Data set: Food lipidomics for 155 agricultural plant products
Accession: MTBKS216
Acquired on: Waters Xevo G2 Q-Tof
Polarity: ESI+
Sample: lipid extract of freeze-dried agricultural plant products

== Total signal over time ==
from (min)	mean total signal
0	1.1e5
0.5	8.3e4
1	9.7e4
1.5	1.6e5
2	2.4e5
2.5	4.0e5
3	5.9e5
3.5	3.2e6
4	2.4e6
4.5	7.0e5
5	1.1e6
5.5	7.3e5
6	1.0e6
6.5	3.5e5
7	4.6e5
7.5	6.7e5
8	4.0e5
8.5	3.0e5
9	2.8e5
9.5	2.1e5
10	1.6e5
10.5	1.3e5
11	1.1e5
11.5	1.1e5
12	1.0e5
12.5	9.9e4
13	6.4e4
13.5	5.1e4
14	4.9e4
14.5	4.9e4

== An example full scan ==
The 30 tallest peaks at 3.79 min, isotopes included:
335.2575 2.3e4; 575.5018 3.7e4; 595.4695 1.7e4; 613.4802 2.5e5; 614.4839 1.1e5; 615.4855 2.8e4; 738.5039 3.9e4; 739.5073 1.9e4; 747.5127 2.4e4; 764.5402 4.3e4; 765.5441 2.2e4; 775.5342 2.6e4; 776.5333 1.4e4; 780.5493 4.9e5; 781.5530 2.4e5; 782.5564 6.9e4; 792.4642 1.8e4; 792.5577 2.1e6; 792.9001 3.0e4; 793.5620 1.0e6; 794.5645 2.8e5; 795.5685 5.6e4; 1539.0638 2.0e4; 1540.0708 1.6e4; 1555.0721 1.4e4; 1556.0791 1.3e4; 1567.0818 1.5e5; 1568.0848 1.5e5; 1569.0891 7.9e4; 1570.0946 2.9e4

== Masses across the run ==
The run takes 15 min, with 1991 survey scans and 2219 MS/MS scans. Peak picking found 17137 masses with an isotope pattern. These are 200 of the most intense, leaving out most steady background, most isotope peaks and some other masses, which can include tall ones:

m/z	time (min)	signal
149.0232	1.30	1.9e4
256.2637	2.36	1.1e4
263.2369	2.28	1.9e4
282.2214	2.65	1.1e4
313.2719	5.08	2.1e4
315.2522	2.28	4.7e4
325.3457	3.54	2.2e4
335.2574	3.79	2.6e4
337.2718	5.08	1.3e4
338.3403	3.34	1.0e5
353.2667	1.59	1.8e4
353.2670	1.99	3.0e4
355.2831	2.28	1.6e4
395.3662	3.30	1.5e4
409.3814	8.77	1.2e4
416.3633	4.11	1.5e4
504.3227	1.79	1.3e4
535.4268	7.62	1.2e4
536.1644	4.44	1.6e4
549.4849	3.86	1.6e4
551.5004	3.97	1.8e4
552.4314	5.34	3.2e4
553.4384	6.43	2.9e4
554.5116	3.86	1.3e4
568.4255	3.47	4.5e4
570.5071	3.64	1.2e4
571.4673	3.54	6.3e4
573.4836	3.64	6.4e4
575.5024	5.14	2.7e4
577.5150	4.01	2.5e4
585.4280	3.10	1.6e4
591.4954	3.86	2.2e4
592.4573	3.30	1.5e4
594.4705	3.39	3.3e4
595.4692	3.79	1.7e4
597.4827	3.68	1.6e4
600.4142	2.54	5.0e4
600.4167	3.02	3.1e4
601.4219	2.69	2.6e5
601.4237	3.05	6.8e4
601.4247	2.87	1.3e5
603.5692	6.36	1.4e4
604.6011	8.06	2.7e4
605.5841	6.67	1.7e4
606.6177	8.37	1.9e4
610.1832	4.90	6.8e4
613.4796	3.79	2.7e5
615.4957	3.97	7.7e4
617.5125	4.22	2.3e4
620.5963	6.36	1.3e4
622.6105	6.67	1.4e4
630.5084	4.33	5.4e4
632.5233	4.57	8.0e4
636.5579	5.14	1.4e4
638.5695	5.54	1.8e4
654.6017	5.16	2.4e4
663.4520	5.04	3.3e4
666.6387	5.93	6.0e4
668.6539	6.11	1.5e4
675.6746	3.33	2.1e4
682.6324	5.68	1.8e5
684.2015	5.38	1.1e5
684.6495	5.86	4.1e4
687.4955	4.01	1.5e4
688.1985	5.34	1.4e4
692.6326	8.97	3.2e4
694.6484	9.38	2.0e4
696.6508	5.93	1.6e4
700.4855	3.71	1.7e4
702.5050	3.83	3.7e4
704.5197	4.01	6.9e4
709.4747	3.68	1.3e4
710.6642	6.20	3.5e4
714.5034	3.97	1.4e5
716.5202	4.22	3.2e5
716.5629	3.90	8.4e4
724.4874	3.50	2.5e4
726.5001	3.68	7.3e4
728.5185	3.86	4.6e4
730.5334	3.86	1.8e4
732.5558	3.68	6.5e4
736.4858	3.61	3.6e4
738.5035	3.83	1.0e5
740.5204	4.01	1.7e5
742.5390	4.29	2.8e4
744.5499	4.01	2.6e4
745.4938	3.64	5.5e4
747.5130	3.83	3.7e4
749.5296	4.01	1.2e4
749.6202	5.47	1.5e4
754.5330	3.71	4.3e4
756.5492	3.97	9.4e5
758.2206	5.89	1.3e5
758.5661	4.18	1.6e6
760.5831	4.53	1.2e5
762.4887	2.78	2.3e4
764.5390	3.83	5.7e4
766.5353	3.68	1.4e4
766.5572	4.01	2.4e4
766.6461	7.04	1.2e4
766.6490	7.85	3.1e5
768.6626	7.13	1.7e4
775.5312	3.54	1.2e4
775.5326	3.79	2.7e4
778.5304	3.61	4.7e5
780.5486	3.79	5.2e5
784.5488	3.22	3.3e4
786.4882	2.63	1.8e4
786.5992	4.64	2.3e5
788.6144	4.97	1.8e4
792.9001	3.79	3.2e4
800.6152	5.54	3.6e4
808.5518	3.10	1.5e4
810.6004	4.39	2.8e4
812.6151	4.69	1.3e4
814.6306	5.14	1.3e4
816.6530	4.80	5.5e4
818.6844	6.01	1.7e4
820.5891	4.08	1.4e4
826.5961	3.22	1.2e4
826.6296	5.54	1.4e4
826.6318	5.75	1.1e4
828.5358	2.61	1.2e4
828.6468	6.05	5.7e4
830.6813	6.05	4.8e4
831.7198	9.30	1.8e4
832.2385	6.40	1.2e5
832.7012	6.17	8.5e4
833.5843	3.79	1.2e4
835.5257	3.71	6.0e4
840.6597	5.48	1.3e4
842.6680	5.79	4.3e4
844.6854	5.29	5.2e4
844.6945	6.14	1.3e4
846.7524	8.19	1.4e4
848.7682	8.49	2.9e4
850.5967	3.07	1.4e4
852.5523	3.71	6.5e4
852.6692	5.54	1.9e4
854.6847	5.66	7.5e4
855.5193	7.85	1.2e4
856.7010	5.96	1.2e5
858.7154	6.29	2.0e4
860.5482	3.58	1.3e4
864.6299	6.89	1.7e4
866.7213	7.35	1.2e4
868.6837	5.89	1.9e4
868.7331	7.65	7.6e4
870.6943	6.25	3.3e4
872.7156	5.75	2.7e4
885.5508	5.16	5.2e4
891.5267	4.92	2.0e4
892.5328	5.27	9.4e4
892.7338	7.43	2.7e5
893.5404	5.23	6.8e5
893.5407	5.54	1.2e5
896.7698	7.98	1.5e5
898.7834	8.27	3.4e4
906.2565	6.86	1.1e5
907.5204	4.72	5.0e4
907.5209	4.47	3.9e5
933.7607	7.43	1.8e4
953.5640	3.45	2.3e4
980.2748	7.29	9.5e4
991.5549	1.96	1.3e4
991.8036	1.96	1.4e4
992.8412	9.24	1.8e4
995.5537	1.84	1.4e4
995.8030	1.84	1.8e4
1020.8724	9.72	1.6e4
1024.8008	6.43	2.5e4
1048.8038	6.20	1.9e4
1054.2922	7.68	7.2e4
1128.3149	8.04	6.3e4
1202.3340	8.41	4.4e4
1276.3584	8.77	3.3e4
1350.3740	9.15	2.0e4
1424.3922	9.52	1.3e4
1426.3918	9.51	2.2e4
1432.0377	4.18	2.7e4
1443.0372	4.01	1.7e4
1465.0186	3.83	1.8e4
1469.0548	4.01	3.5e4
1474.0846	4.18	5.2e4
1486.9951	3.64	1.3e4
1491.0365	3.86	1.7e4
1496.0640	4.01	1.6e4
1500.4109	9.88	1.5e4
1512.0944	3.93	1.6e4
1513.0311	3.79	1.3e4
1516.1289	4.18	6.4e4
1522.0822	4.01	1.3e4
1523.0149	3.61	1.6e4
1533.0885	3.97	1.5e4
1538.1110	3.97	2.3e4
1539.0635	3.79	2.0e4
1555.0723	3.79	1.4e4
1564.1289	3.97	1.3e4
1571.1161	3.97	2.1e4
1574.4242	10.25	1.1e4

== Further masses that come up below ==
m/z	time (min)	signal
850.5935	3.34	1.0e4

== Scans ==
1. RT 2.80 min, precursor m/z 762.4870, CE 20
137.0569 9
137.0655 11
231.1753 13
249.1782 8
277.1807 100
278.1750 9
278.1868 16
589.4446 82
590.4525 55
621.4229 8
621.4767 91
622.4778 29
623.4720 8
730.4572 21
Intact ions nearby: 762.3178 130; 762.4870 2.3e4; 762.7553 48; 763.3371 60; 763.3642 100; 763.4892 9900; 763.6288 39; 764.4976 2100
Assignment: A weak lead: PE 34:3;O3, C39H72NO11P, [M+H]+.
Peaks: m/z 621.4767 C37H65O7+ (loss of C2H8NO4P) | m/z 590.4525 C32H65NO6P+ (loss of C7H8O5) | m/z 589.4446 C36H61O6+ | m/z 278.1750 C16H24NO3+ | m/z 277.1807 C17H25O3+ | m/z 231.1753 C16H23O+

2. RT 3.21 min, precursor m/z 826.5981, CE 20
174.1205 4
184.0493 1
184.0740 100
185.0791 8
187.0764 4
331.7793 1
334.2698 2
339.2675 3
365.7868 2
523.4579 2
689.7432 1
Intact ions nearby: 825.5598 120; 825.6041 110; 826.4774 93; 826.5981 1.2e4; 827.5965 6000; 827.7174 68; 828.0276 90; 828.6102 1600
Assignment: Likely the lipid PC 38:4;O (C46H84NO9P, [M+H]+).
Peaks: m/z 184.0740 C5H15NO4P+

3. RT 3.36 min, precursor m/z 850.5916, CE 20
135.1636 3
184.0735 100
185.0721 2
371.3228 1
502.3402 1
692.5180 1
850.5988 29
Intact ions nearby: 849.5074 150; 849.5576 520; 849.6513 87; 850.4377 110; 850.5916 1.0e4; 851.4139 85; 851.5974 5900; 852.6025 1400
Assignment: Likely the lipid PC 40:6;O (C48H84NO9P, [M+H]+).
Peaks: m/z 850.5988 C48H85NO9P+ (precursor) | m/z 184.0735 C5H15NO4P+

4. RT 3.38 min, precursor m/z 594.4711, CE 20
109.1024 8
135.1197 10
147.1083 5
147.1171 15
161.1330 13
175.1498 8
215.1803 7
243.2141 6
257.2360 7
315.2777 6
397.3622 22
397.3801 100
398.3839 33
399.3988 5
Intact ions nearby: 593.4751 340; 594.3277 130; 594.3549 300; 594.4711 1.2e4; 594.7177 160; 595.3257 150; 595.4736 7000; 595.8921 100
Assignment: [M+NH4]+ of C35H60O6: Daucosterol, CCC(CCC(C)C1CCC2C3CC=C4CC(OC5OC(CO)C(O)C(O)C5O)CCC4(C)C3CCC12C)C(C)C, or an isomer much like it.
Ranked candidates for C35H60O6 [M+NH4]+: Daucosterol, CCC(CCC(C)C1CCC2C3CC=C4CC(OC5OC(CO)C(O)C(O)C5O)CCC4(C)C3CCC12C)C(C)C, p=0.33 | CCC(CCC(C)C1CCC2(C)C3CC=C4CC(OC5OC(CO)C(O)C(O)C5O)CCC4C3CCC12C)C(C)C, p=0.06 | CCC(CCC(C)C1CCC2C3CC=C4CC(OC5C(O)C(O)OC(CO)C5O)CCC4(C)C3CCC12C)C(C)C, p=0.04 | CCC(CCC(C)C1CCC2C3CC=C4C(OC5OC(CO)C(O)C(O)C5O)CCCC4(C)C3CCC12C)C(C)C, p=0.04 | something else, p=0.53
Peaks: m/z 399.3988 C29H51+ (loss of C6H13NO6) | m/z 397.3801 C29H49+ (loss of C6H15NO6) | m/z 215.1803 C16H23+ | m/z 161.1330 C12H17+ | m/z 147.1171 C11H15+ | m/z 109.1024 C8H13+

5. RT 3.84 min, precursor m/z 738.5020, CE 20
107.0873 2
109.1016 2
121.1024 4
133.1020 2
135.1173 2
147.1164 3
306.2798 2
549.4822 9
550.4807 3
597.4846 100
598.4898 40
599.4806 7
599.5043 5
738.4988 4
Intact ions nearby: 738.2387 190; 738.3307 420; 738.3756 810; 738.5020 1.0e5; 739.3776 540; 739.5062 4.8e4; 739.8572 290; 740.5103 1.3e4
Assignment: phosphatidylethanolamine; PE 36:5; C41H72NO8P; [M+H]+.
Peaks: m/z 738.4988 C41H73NO8P+ (precursor) | m/z 599.5043 C39H67O4+ (loss of C2H6NO4P) | m/z 599.4806 C35H68O5P+ (loss of C6H5NO3) | m/z 121.1024 C9H13+

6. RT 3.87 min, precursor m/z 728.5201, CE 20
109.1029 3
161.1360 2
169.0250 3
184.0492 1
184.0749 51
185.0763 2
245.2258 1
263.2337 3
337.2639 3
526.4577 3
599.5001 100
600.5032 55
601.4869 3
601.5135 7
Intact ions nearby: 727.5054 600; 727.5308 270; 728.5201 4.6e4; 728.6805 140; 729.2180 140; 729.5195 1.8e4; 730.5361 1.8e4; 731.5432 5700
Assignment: Fragments are those of a phosphatidylcholine. Mass fits PC 32:3, C40H74NO8P, as [M+H]+.

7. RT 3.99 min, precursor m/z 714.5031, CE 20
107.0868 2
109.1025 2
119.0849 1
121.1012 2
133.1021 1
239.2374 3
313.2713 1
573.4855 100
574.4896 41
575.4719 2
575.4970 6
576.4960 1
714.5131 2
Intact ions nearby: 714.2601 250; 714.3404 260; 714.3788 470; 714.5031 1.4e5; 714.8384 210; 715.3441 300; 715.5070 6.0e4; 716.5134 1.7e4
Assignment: Fragments are those of a phosphatidylethanolamine. Mass fits PE 34:3, C39H72NO8P, as [M+H]+.
Peaks: m/z 714.5131 C39H73NO8P+ (precursor) | m/z 573.4855 C37H65O4+ (loss of C2H8NO4P)

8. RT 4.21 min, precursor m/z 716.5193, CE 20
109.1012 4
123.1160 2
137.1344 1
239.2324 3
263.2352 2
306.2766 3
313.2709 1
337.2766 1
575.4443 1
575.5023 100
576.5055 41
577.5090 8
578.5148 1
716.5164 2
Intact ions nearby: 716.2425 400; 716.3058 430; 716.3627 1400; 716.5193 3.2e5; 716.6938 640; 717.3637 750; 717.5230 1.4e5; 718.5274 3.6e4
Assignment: PE 34:2, C39H74NO8P, [M+H]+; phosphatidylethanolamine by its class-specific fragments.
Peaks: m/z 716.5164 C39H75NO8P+ (precursor) | m/z 575.5023 C37H67O4+ (loss of C2H8NO4P)

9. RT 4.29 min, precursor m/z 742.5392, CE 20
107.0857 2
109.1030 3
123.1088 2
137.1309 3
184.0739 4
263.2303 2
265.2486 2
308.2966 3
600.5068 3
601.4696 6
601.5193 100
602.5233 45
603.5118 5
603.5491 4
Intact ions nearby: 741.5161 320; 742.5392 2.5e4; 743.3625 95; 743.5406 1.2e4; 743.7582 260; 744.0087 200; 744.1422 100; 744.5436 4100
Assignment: [M+H]+ of PE 36:3, C41H76NO8P (rule-based lipid annotation).
Peaks: m/z 603.5118 C35H72O5P+ (loss of C6H5NO3) | m/z 601.5193 C39H69O4+ (loss of C2H8NO4P)

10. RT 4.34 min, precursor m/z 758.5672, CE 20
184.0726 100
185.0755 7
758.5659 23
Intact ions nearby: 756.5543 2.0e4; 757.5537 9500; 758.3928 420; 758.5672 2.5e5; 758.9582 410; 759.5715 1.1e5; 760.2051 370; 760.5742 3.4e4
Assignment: Lipid PC 34:2 (C42H80NO8P, [M+H]+); chains and positions are not fixed.
Peaks: m/z 758.5659 C42H81NO8P+ (precursor) | m/z 184.0726 C5H15NO4P+

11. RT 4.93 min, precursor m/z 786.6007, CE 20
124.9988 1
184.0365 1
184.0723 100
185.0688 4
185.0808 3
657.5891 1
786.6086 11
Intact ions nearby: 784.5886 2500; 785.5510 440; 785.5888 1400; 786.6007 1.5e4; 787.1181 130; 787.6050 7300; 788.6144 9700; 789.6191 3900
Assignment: PC 36:2, C44H84NO8P, [M+H]+; phosphatidylcholine by its class-specific fragments.
Peaks: m/z 786.6086 C44H85NO8P+ (precursor) | m/z 184.0723 C5H15NO4P+

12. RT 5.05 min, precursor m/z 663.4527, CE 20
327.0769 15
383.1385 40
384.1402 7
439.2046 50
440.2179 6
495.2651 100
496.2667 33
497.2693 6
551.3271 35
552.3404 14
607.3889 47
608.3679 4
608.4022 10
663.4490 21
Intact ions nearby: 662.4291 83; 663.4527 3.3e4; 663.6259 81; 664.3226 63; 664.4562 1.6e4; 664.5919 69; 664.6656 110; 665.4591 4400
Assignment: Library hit: Tris(2,4-di-tert-butylphenyl)phosphate; C42H63O4P; [M+H]+; CC(C)(C)c1ccc(OP(=O)(Oc2ccc(C(C)(C)C)cc2C(C)(C)C)Oc2ccc(C(C)(C)C)cc2C(C)(C)C)c(C(C)(C)C)c1.
Peaks: m/z 663.4490 C42H64O4P+ (precursor) | m/z 607.3889 C38H56O4P+ (loss of C4H8) | m/z 551.3271 C34H48O4P+ (loss of C8H16) | m/z 495.2651 C30H40O4P+ (loss of C12H24) | m/z 439.2046 C26H32O4P+ | m/z 383.1385 C22H24O4P+ | m/z 327.0769 C18H16O4P+

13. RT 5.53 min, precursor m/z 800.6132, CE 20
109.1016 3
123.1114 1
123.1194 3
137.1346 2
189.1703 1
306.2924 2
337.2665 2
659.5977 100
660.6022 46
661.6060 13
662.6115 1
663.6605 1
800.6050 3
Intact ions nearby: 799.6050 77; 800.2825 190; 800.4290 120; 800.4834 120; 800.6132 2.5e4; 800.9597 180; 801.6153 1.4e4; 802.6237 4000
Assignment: phosphatidylethanolamine; PE 40:2; C45H86NO8P; [M+H]+.
Peaks: m/z 659.5977 C43H79O4+ (loss of C2H8NO4P)

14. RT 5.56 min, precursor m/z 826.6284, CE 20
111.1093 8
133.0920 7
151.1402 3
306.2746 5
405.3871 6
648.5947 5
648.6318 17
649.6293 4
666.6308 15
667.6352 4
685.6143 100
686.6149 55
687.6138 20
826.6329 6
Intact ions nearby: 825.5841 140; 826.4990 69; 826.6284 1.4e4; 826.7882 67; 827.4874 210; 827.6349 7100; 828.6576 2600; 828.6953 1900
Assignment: Level 3: PE 42:3 | C47H88NO8P | [M+H]+.
Peaks: m/z 826.6329 C47H89NO8P+ (precursor) | m/z 685.6143 C45H81O4+ (loss of C2H8NO4P) | m/z 648.6318 C42H82NO3+ (loss of C5H7O5P) | m/z 648.5947 C41H78NO4+ (loss of C6H11O4P)

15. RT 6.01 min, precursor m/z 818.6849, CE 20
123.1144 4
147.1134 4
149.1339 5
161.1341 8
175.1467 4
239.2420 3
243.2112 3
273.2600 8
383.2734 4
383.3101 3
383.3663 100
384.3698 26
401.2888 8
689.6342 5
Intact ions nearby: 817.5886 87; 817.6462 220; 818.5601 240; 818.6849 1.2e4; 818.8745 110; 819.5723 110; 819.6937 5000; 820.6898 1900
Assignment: Formula C50H88O7, ion [M+NH4]+. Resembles Glucopyranoside, (3beta,24R)-ergost-5-en-3-yl, 6-hexadecanoate (CCCCCCCCCCCCCCCC(=O)OCC1OC(OC2CCC3(C)C(=CCC4C3CCC3(C)C(C(C)CCC(C)C(C)C)CCC43)C2)C(O)C(O)C1O) but not peak for peak; possibly an isomer. Chain isomers are possible.
Peaks: m/z 401.2888 C22H41O6+ | m/z 383.3663 C28H47+ | m/z 383.2734 C29H35+ | m/z 273.2600 C20H33+ | m/z 243.2112 C18H27+ | m/z 175.1467 C13H19+ | m/z 149.1339 C11H17+

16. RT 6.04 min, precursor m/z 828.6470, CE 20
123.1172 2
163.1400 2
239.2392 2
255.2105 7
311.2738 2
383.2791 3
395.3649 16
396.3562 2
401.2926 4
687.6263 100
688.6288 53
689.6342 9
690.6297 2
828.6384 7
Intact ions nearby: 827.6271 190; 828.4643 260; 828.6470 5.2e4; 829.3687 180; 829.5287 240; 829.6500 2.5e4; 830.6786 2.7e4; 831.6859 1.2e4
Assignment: Level 3: PE 42:2 | C47H90NO8P | [M+H]+.
Peaks: m/z 828.6384 C47H91NO8P+ (precursor) | m/z 687.6263 C45H83O4+ (loss of C2H8NO4P) | m/z 395.3649 C29H47+ | m/z 255.2105 C19H27+

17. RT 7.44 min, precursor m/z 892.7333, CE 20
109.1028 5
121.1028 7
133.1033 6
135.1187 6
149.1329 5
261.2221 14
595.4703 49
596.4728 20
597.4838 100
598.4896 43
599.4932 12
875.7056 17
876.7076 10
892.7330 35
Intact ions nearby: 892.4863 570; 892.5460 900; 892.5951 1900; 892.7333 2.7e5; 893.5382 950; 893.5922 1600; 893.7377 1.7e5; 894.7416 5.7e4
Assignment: triacylglycerol; TG 54:8; C57H94O6; [M+NH4]+. Only the total of carbons and double bonds is known.
Peaks: m/z 892.7330 C57H98NO6+ (precursor) | m/z 876.7076 C56H94NO6+ (loss of CH4) | m/z 875.7056 C57H95O6+ (loss of NH3) | m/z 597.4838 C39H65O4+ | m/z 595.4703 C39H63O4+ | m/z 261.2221 C18H29O+ | m/z 149.1329 C11H17+

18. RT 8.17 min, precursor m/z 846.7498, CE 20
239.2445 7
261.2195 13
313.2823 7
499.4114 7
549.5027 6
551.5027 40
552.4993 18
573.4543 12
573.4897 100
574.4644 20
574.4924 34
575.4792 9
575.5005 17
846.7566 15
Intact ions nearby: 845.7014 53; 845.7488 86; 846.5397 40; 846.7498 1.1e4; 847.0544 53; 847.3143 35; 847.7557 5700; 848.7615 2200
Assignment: Lipid: TG 50:3 (C53H96O6, [M+NH4]+).
Peaks: m/z 846.7566 C53H100NO6+ (precursor) | m/z 575.5005 C37H67O4+ | m/z 573.4897 C37H65O4+ | m/z 552.4993 C34H66NO4+ | m/z 551.5027 C35H67O4+ | m/z 261.2195 C18H29O+

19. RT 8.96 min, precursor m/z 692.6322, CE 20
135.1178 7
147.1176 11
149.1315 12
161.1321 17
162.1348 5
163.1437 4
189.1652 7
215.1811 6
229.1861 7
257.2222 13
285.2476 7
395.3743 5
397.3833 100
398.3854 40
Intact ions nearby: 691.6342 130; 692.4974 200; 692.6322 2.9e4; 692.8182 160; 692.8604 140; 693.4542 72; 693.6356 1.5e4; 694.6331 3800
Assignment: [M+NH4]+ of C47H78O2: SE 29:1/18:3, CCC=CCC=CCC=CCCCCCCCC(=O)OC1CCC2(C)C(=CCC3C2CCC2(C)C(C(C)CCC(CC)C(C)C)CCC32)C1, or an isomer much like it. Class: Steroids and steroid derivatives.
Ranked candidates for C47H78O2 [M+NH4]+: SE 29:1/18:3, CCC=CCC=CCC=CCCCCCCCC(=O)OC1CCC2(C)C(=CCC3C2CCC2(C)C(C(C)CCC(CC)C(C)C)CCC32)C1, p=0.28 | CCCCCC=CCC=CCC=CCCCCC(=O)OC1CCC2(C)C(=CCC3C2CCC2(C)C(C(C)CCC(CC)C(C)C)CCC32)C1, p=0.12 | CCC=CCC=CCC=CCCCCCCCCC(=O)OC1CCC2(C)C(=CCC3C2CCC2(C)C(C(C)CCC(C)C(C)C)CCC32)C1, p=0.10 | something else, p=0.50
Peaks: m/z 397.3833 C29H49+ | m/z 215.1811 C16H23+ | m/z 189.1652 C14H21+ | m/z 161.1321 C12H17+ | m/z 149.1315 C11H17+ | m/z 147.1176 C11H15+ | m/z 135.1178 C10H15+

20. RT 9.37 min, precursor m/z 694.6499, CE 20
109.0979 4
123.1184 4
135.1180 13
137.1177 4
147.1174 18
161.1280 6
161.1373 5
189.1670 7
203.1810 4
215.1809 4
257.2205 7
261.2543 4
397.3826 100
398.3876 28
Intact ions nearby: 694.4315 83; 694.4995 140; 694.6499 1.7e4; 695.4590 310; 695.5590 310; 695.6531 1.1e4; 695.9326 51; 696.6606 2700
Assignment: [M+NH4]+ of C47H80O2: SE 29:1/18:2, CCCCCC=CCC=CCCCCCCCC(=O)OC1CCC2(C)C(=CCC3C2CCC2(C)C(C(C)CCC(CC)C(C)C)CCC32)C1, or an isomer much like it.
Ranked candidates for C47H80O2 [M+NH4]+: SE 29:1/18:2, CCCCCC=CCC=CCCCCCCCC(=O)OC1CCC2(C)C(=CCC3C2CCC2(C)C(C(C)CCC(CC)C(C)C)CCC32)C1, p=0.50 | something else, p=0.50
Peaks: m/z 397.3826 C29H49+ | m/z 215.1809 C16H23+ | m/z 203.1810 C15H23+ | m/z 147.1174 C11H15+ | m/z 135.1180 C10H15+

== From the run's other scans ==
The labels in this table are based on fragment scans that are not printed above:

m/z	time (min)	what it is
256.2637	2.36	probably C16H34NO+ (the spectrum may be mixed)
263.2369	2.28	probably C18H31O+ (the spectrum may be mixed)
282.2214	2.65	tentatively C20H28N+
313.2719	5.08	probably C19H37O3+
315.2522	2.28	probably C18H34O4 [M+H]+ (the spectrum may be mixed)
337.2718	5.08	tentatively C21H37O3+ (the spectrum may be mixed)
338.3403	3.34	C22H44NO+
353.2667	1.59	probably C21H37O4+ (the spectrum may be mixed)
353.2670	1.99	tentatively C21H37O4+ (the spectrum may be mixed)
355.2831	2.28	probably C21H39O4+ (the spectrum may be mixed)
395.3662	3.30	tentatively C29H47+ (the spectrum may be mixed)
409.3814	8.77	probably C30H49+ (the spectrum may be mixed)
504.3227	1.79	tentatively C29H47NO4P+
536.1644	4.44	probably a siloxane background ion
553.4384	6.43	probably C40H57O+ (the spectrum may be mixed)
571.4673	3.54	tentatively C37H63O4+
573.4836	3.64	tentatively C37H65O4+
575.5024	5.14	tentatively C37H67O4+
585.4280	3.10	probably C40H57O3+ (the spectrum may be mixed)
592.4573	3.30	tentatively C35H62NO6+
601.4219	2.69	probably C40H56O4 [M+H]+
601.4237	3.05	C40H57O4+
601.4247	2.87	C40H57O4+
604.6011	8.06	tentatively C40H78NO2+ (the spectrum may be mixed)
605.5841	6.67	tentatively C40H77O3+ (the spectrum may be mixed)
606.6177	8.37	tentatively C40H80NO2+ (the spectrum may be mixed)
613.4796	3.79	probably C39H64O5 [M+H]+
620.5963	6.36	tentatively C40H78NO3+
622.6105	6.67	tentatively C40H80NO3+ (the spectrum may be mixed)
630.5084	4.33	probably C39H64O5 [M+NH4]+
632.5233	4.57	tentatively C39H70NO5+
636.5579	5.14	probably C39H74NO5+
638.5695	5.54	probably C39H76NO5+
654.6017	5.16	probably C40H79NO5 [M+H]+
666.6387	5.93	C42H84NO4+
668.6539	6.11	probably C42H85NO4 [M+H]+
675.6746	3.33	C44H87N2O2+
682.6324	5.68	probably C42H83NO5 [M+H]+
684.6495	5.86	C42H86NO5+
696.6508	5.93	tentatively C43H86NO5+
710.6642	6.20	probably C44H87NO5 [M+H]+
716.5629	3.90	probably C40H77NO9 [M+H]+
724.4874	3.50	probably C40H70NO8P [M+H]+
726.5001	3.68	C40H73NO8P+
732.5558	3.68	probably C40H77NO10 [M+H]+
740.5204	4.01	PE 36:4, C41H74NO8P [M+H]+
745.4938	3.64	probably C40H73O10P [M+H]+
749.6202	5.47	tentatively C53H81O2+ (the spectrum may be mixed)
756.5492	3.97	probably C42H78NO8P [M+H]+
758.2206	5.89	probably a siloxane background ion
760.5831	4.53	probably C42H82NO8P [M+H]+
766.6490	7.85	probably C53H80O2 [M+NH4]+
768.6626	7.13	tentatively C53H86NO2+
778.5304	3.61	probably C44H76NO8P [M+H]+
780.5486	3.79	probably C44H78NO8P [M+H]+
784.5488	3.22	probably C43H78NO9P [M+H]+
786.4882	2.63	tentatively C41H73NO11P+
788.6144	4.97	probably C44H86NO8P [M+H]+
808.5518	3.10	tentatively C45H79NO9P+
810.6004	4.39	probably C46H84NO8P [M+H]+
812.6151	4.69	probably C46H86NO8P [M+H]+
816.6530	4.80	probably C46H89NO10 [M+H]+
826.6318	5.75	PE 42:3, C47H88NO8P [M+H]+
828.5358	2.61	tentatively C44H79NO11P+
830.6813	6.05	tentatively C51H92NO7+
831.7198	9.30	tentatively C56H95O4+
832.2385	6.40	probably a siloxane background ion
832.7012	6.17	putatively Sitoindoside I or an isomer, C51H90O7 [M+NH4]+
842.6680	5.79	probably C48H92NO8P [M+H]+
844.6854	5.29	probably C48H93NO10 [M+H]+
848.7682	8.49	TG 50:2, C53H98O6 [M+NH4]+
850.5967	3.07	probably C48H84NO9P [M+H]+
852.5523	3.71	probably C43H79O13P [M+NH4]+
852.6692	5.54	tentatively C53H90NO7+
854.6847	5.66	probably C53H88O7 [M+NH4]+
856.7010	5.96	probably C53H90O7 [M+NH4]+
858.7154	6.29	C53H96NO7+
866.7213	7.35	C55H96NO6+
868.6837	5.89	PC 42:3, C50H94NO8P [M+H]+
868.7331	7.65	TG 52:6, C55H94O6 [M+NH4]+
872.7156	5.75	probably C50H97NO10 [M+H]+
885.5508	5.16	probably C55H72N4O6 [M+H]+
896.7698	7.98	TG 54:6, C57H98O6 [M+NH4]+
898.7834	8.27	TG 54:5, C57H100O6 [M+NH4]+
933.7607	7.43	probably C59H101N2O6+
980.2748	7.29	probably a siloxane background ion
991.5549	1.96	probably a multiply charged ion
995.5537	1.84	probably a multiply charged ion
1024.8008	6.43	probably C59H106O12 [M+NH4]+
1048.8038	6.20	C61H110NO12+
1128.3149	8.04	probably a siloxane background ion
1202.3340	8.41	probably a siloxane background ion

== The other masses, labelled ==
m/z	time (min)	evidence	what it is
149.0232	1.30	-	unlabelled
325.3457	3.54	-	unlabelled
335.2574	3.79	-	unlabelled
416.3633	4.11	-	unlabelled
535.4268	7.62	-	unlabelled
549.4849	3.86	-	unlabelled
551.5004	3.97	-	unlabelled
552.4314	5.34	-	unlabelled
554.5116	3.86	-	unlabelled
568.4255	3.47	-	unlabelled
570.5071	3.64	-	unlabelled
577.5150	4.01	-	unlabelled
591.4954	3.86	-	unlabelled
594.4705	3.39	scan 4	Daucosterol or an isomer, C35H60O6 [M+NH4]+
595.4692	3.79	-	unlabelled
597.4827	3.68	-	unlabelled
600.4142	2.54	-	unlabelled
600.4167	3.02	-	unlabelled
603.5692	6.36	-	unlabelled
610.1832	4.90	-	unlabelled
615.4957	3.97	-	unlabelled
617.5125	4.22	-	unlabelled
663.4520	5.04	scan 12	putatively Tris(2,4-di-tert-butylphenyl)phosphate, C42H63O4P [M+H]+, usually a lab contaminant
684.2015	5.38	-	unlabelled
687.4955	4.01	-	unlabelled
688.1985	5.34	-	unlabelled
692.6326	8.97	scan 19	SE 29:1/18:3 or an isomer, C47H78O2 [M+NH4]+
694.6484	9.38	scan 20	SE 29:1/18:2 or an isomer, C47H80O2 [M+NH4]+
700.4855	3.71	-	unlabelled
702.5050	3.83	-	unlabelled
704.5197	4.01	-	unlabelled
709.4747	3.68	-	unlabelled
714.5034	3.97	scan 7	PE 34:3, C39H72NO8P [M+H]+
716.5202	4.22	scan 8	PE 34:2, C39H74NO8P [M+H]+
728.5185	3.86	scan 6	PC 32:3, C40H74NO8P [M+H]+
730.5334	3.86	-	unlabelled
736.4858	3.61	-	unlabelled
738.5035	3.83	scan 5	PE 36:5, C41H72NO8P [M+H]+
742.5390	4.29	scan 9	PE 36:3, C41H76NO8P [M+H]+
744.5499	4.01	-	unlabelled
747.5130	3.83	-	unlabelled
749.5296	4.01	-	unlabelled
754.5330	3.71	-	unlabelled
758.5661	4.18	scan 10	PC 34:2, C42H80NO8P [M+H]+
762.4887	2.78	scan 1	tentatively PE 34:3;O3, C39H72NO11P [M+H]+
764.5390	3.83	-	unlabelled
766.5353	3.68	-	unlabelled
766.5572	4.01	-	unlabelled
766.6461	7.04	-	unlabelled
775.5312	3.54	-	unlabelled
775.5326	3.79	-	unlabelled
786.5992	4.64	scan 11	PC 36:2, C44H84NO8P [M+H]+
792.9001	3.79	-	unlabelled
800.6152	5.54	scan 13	PE 40:2, C45H86NO8P [M+H]+
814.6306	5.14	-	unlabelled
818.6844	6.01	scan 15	tentatively Glucopyranoside, (3beta,24R)-ergost-5-en-3-yl, 6-hexadecanoate or an isomer, C50H88O7 [M+NH4]+
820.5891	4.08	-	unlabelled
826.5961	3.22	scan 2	likely PC 38:4;O, C46H84NO9P [M+H]+
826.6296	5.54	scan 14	PE 42:3, C47H88NO8P [M+H]+
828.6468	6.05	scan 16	PE 42:2, C47H90NO8P [M+H]+
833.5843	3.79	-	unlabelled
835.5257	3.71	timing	probably [M+H]+ of the molecule that gives 852.5523 (C43H79O13P)
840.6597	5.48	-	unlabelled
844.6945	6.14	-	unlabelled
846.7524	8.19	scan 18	TG 50:3, C53H96O6 [M+NH4]+
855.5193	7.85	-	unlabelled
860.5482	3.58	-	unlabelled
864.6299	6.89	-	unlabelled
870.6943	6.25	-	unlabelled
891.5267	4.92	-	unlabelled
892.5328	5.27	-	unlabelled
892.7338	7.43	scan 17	TG 54:8, C57H94O6 [M+NH4]+
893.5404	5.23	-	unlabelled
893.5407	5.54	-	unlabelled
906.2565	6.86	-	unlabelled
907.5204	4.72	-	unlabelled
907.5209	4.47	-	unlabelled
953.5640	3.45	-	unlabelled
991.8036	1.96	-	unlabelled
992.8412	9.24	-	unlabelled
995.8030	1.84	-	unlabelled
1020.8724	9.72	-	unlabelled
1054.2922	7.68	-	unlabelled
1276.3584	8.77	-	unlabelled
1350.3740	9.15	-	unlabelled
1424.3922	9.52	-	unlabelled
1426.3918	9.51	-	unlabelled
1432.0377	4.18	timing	probably [2M+H]+ of the molecule that gives 716.5202 (PE 34:2)
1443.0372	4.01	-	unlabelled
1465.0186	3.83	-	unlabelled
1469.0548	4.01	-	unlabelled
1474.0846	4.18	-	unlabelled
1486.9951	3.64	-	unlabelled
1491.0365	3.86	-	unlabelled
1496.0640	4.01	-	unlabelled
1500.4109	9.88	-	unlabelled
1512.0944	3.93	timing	probably [2M+H]+ of the molecule that gives 756.5492 (C42H78NO8P)
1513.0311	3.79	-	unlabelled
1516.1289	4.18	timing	probably [2M+H]+ of the molecule that gives 758.5661 (PC 34:2)
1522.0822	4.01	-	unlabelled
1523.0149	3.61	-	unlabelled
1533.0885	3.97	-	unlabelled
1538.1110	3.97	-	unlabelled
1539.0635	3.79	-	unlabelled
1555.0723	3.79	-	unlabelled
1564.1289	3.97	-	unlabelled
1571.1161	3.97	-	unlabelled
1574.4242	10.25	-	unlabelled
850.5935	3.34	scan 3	likely PC 40:6;O, C48H84NO9P [M+H]+

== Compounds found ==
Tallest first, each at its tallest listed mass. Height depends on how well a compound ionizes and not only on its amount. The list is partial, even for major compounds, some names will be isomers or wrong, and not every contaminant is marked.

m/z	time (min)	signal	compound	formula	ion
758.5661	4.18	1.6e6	PC 34:2	C42H80NO8P	[M+H]+
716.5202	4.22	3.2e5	PE 34:2	C39H74NO8P	[M+H]+
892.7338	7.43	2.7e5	TG 54:8	C57H94O6	[M+NH4]+
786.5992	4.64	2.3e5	PC 36:2	C44H84NO8P	[M+H]+
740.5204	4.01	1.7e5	PE 36:4	C41H74NO8P	[M+H]+
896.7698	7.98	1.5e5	TG 54:6	C57H98O6	[M+NH4]+
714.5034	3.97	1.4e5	PE 34:3	C39H72NO8P	[M+H]+
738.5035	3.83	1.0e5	PE 36:5	C41H72NO8P	[M+H]+
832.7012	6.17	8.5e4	putatively Sitoindoside I or an isomer	C51H90O7	[M+NH4]+
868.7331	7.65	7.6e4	TG 52:6	C55H94O6	[M+NH4]+
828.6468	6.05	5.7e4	PE 42:2	C47H90NO8P	[M+H]+
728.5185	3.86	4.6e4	PC 32:3	C40H74NO8P	[M+H]+
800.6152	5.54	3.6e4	PE 40:2	C45H86NO8P	[M+H]+
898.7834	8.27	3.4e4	TG 54:5	C57H100O6	[M+NH4]+
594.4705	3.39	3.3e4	Daucosterol or an isomer	C35H60O6	[M+NH4]+
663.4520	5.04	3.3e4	putatively Tris(2,4-di-tert-butylphenyl)phosphate, usually a lab contaminant	C42H63O4P	[M+H]+
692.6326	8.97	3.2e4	SE 29:1/18:3 or an isomer	C47H78O2	[M+NH4]+
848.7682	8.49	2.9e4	TG 50:2	C53H98O6	[M+NH4]+
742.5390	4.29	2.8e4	PE 36:3	C41H76NO8P	[M+H]+
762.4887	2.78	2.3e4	tentatively PE 34:3;O3	C39H72NO11P	[M+H]+
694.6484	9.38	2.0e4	SE 29:1/18:2 or an isomer	C47H80O2	[M+NH4]+
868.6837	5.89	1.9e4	PC 42:3	C50H94NO8P	[M+H]+
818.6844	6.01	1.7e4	tentatively Glucopyranoside, (3beta,24R)-ergost-5-en-3-yl, 6-hexadecanoate or an isomer	C50H88O7	[M+NH4]+
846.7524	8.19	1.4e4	TG 50:3	C53H96O6	[M+NH4]+
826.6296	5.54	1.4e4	PE 42:3	C47H88NO8P	[M+H]+
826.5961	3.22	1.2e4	likely PC 38:4;O	C46H84NO9P	[M+H]+
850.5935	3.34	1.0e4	likely PC 40:6;O	C48H84NO9P	[M+H]+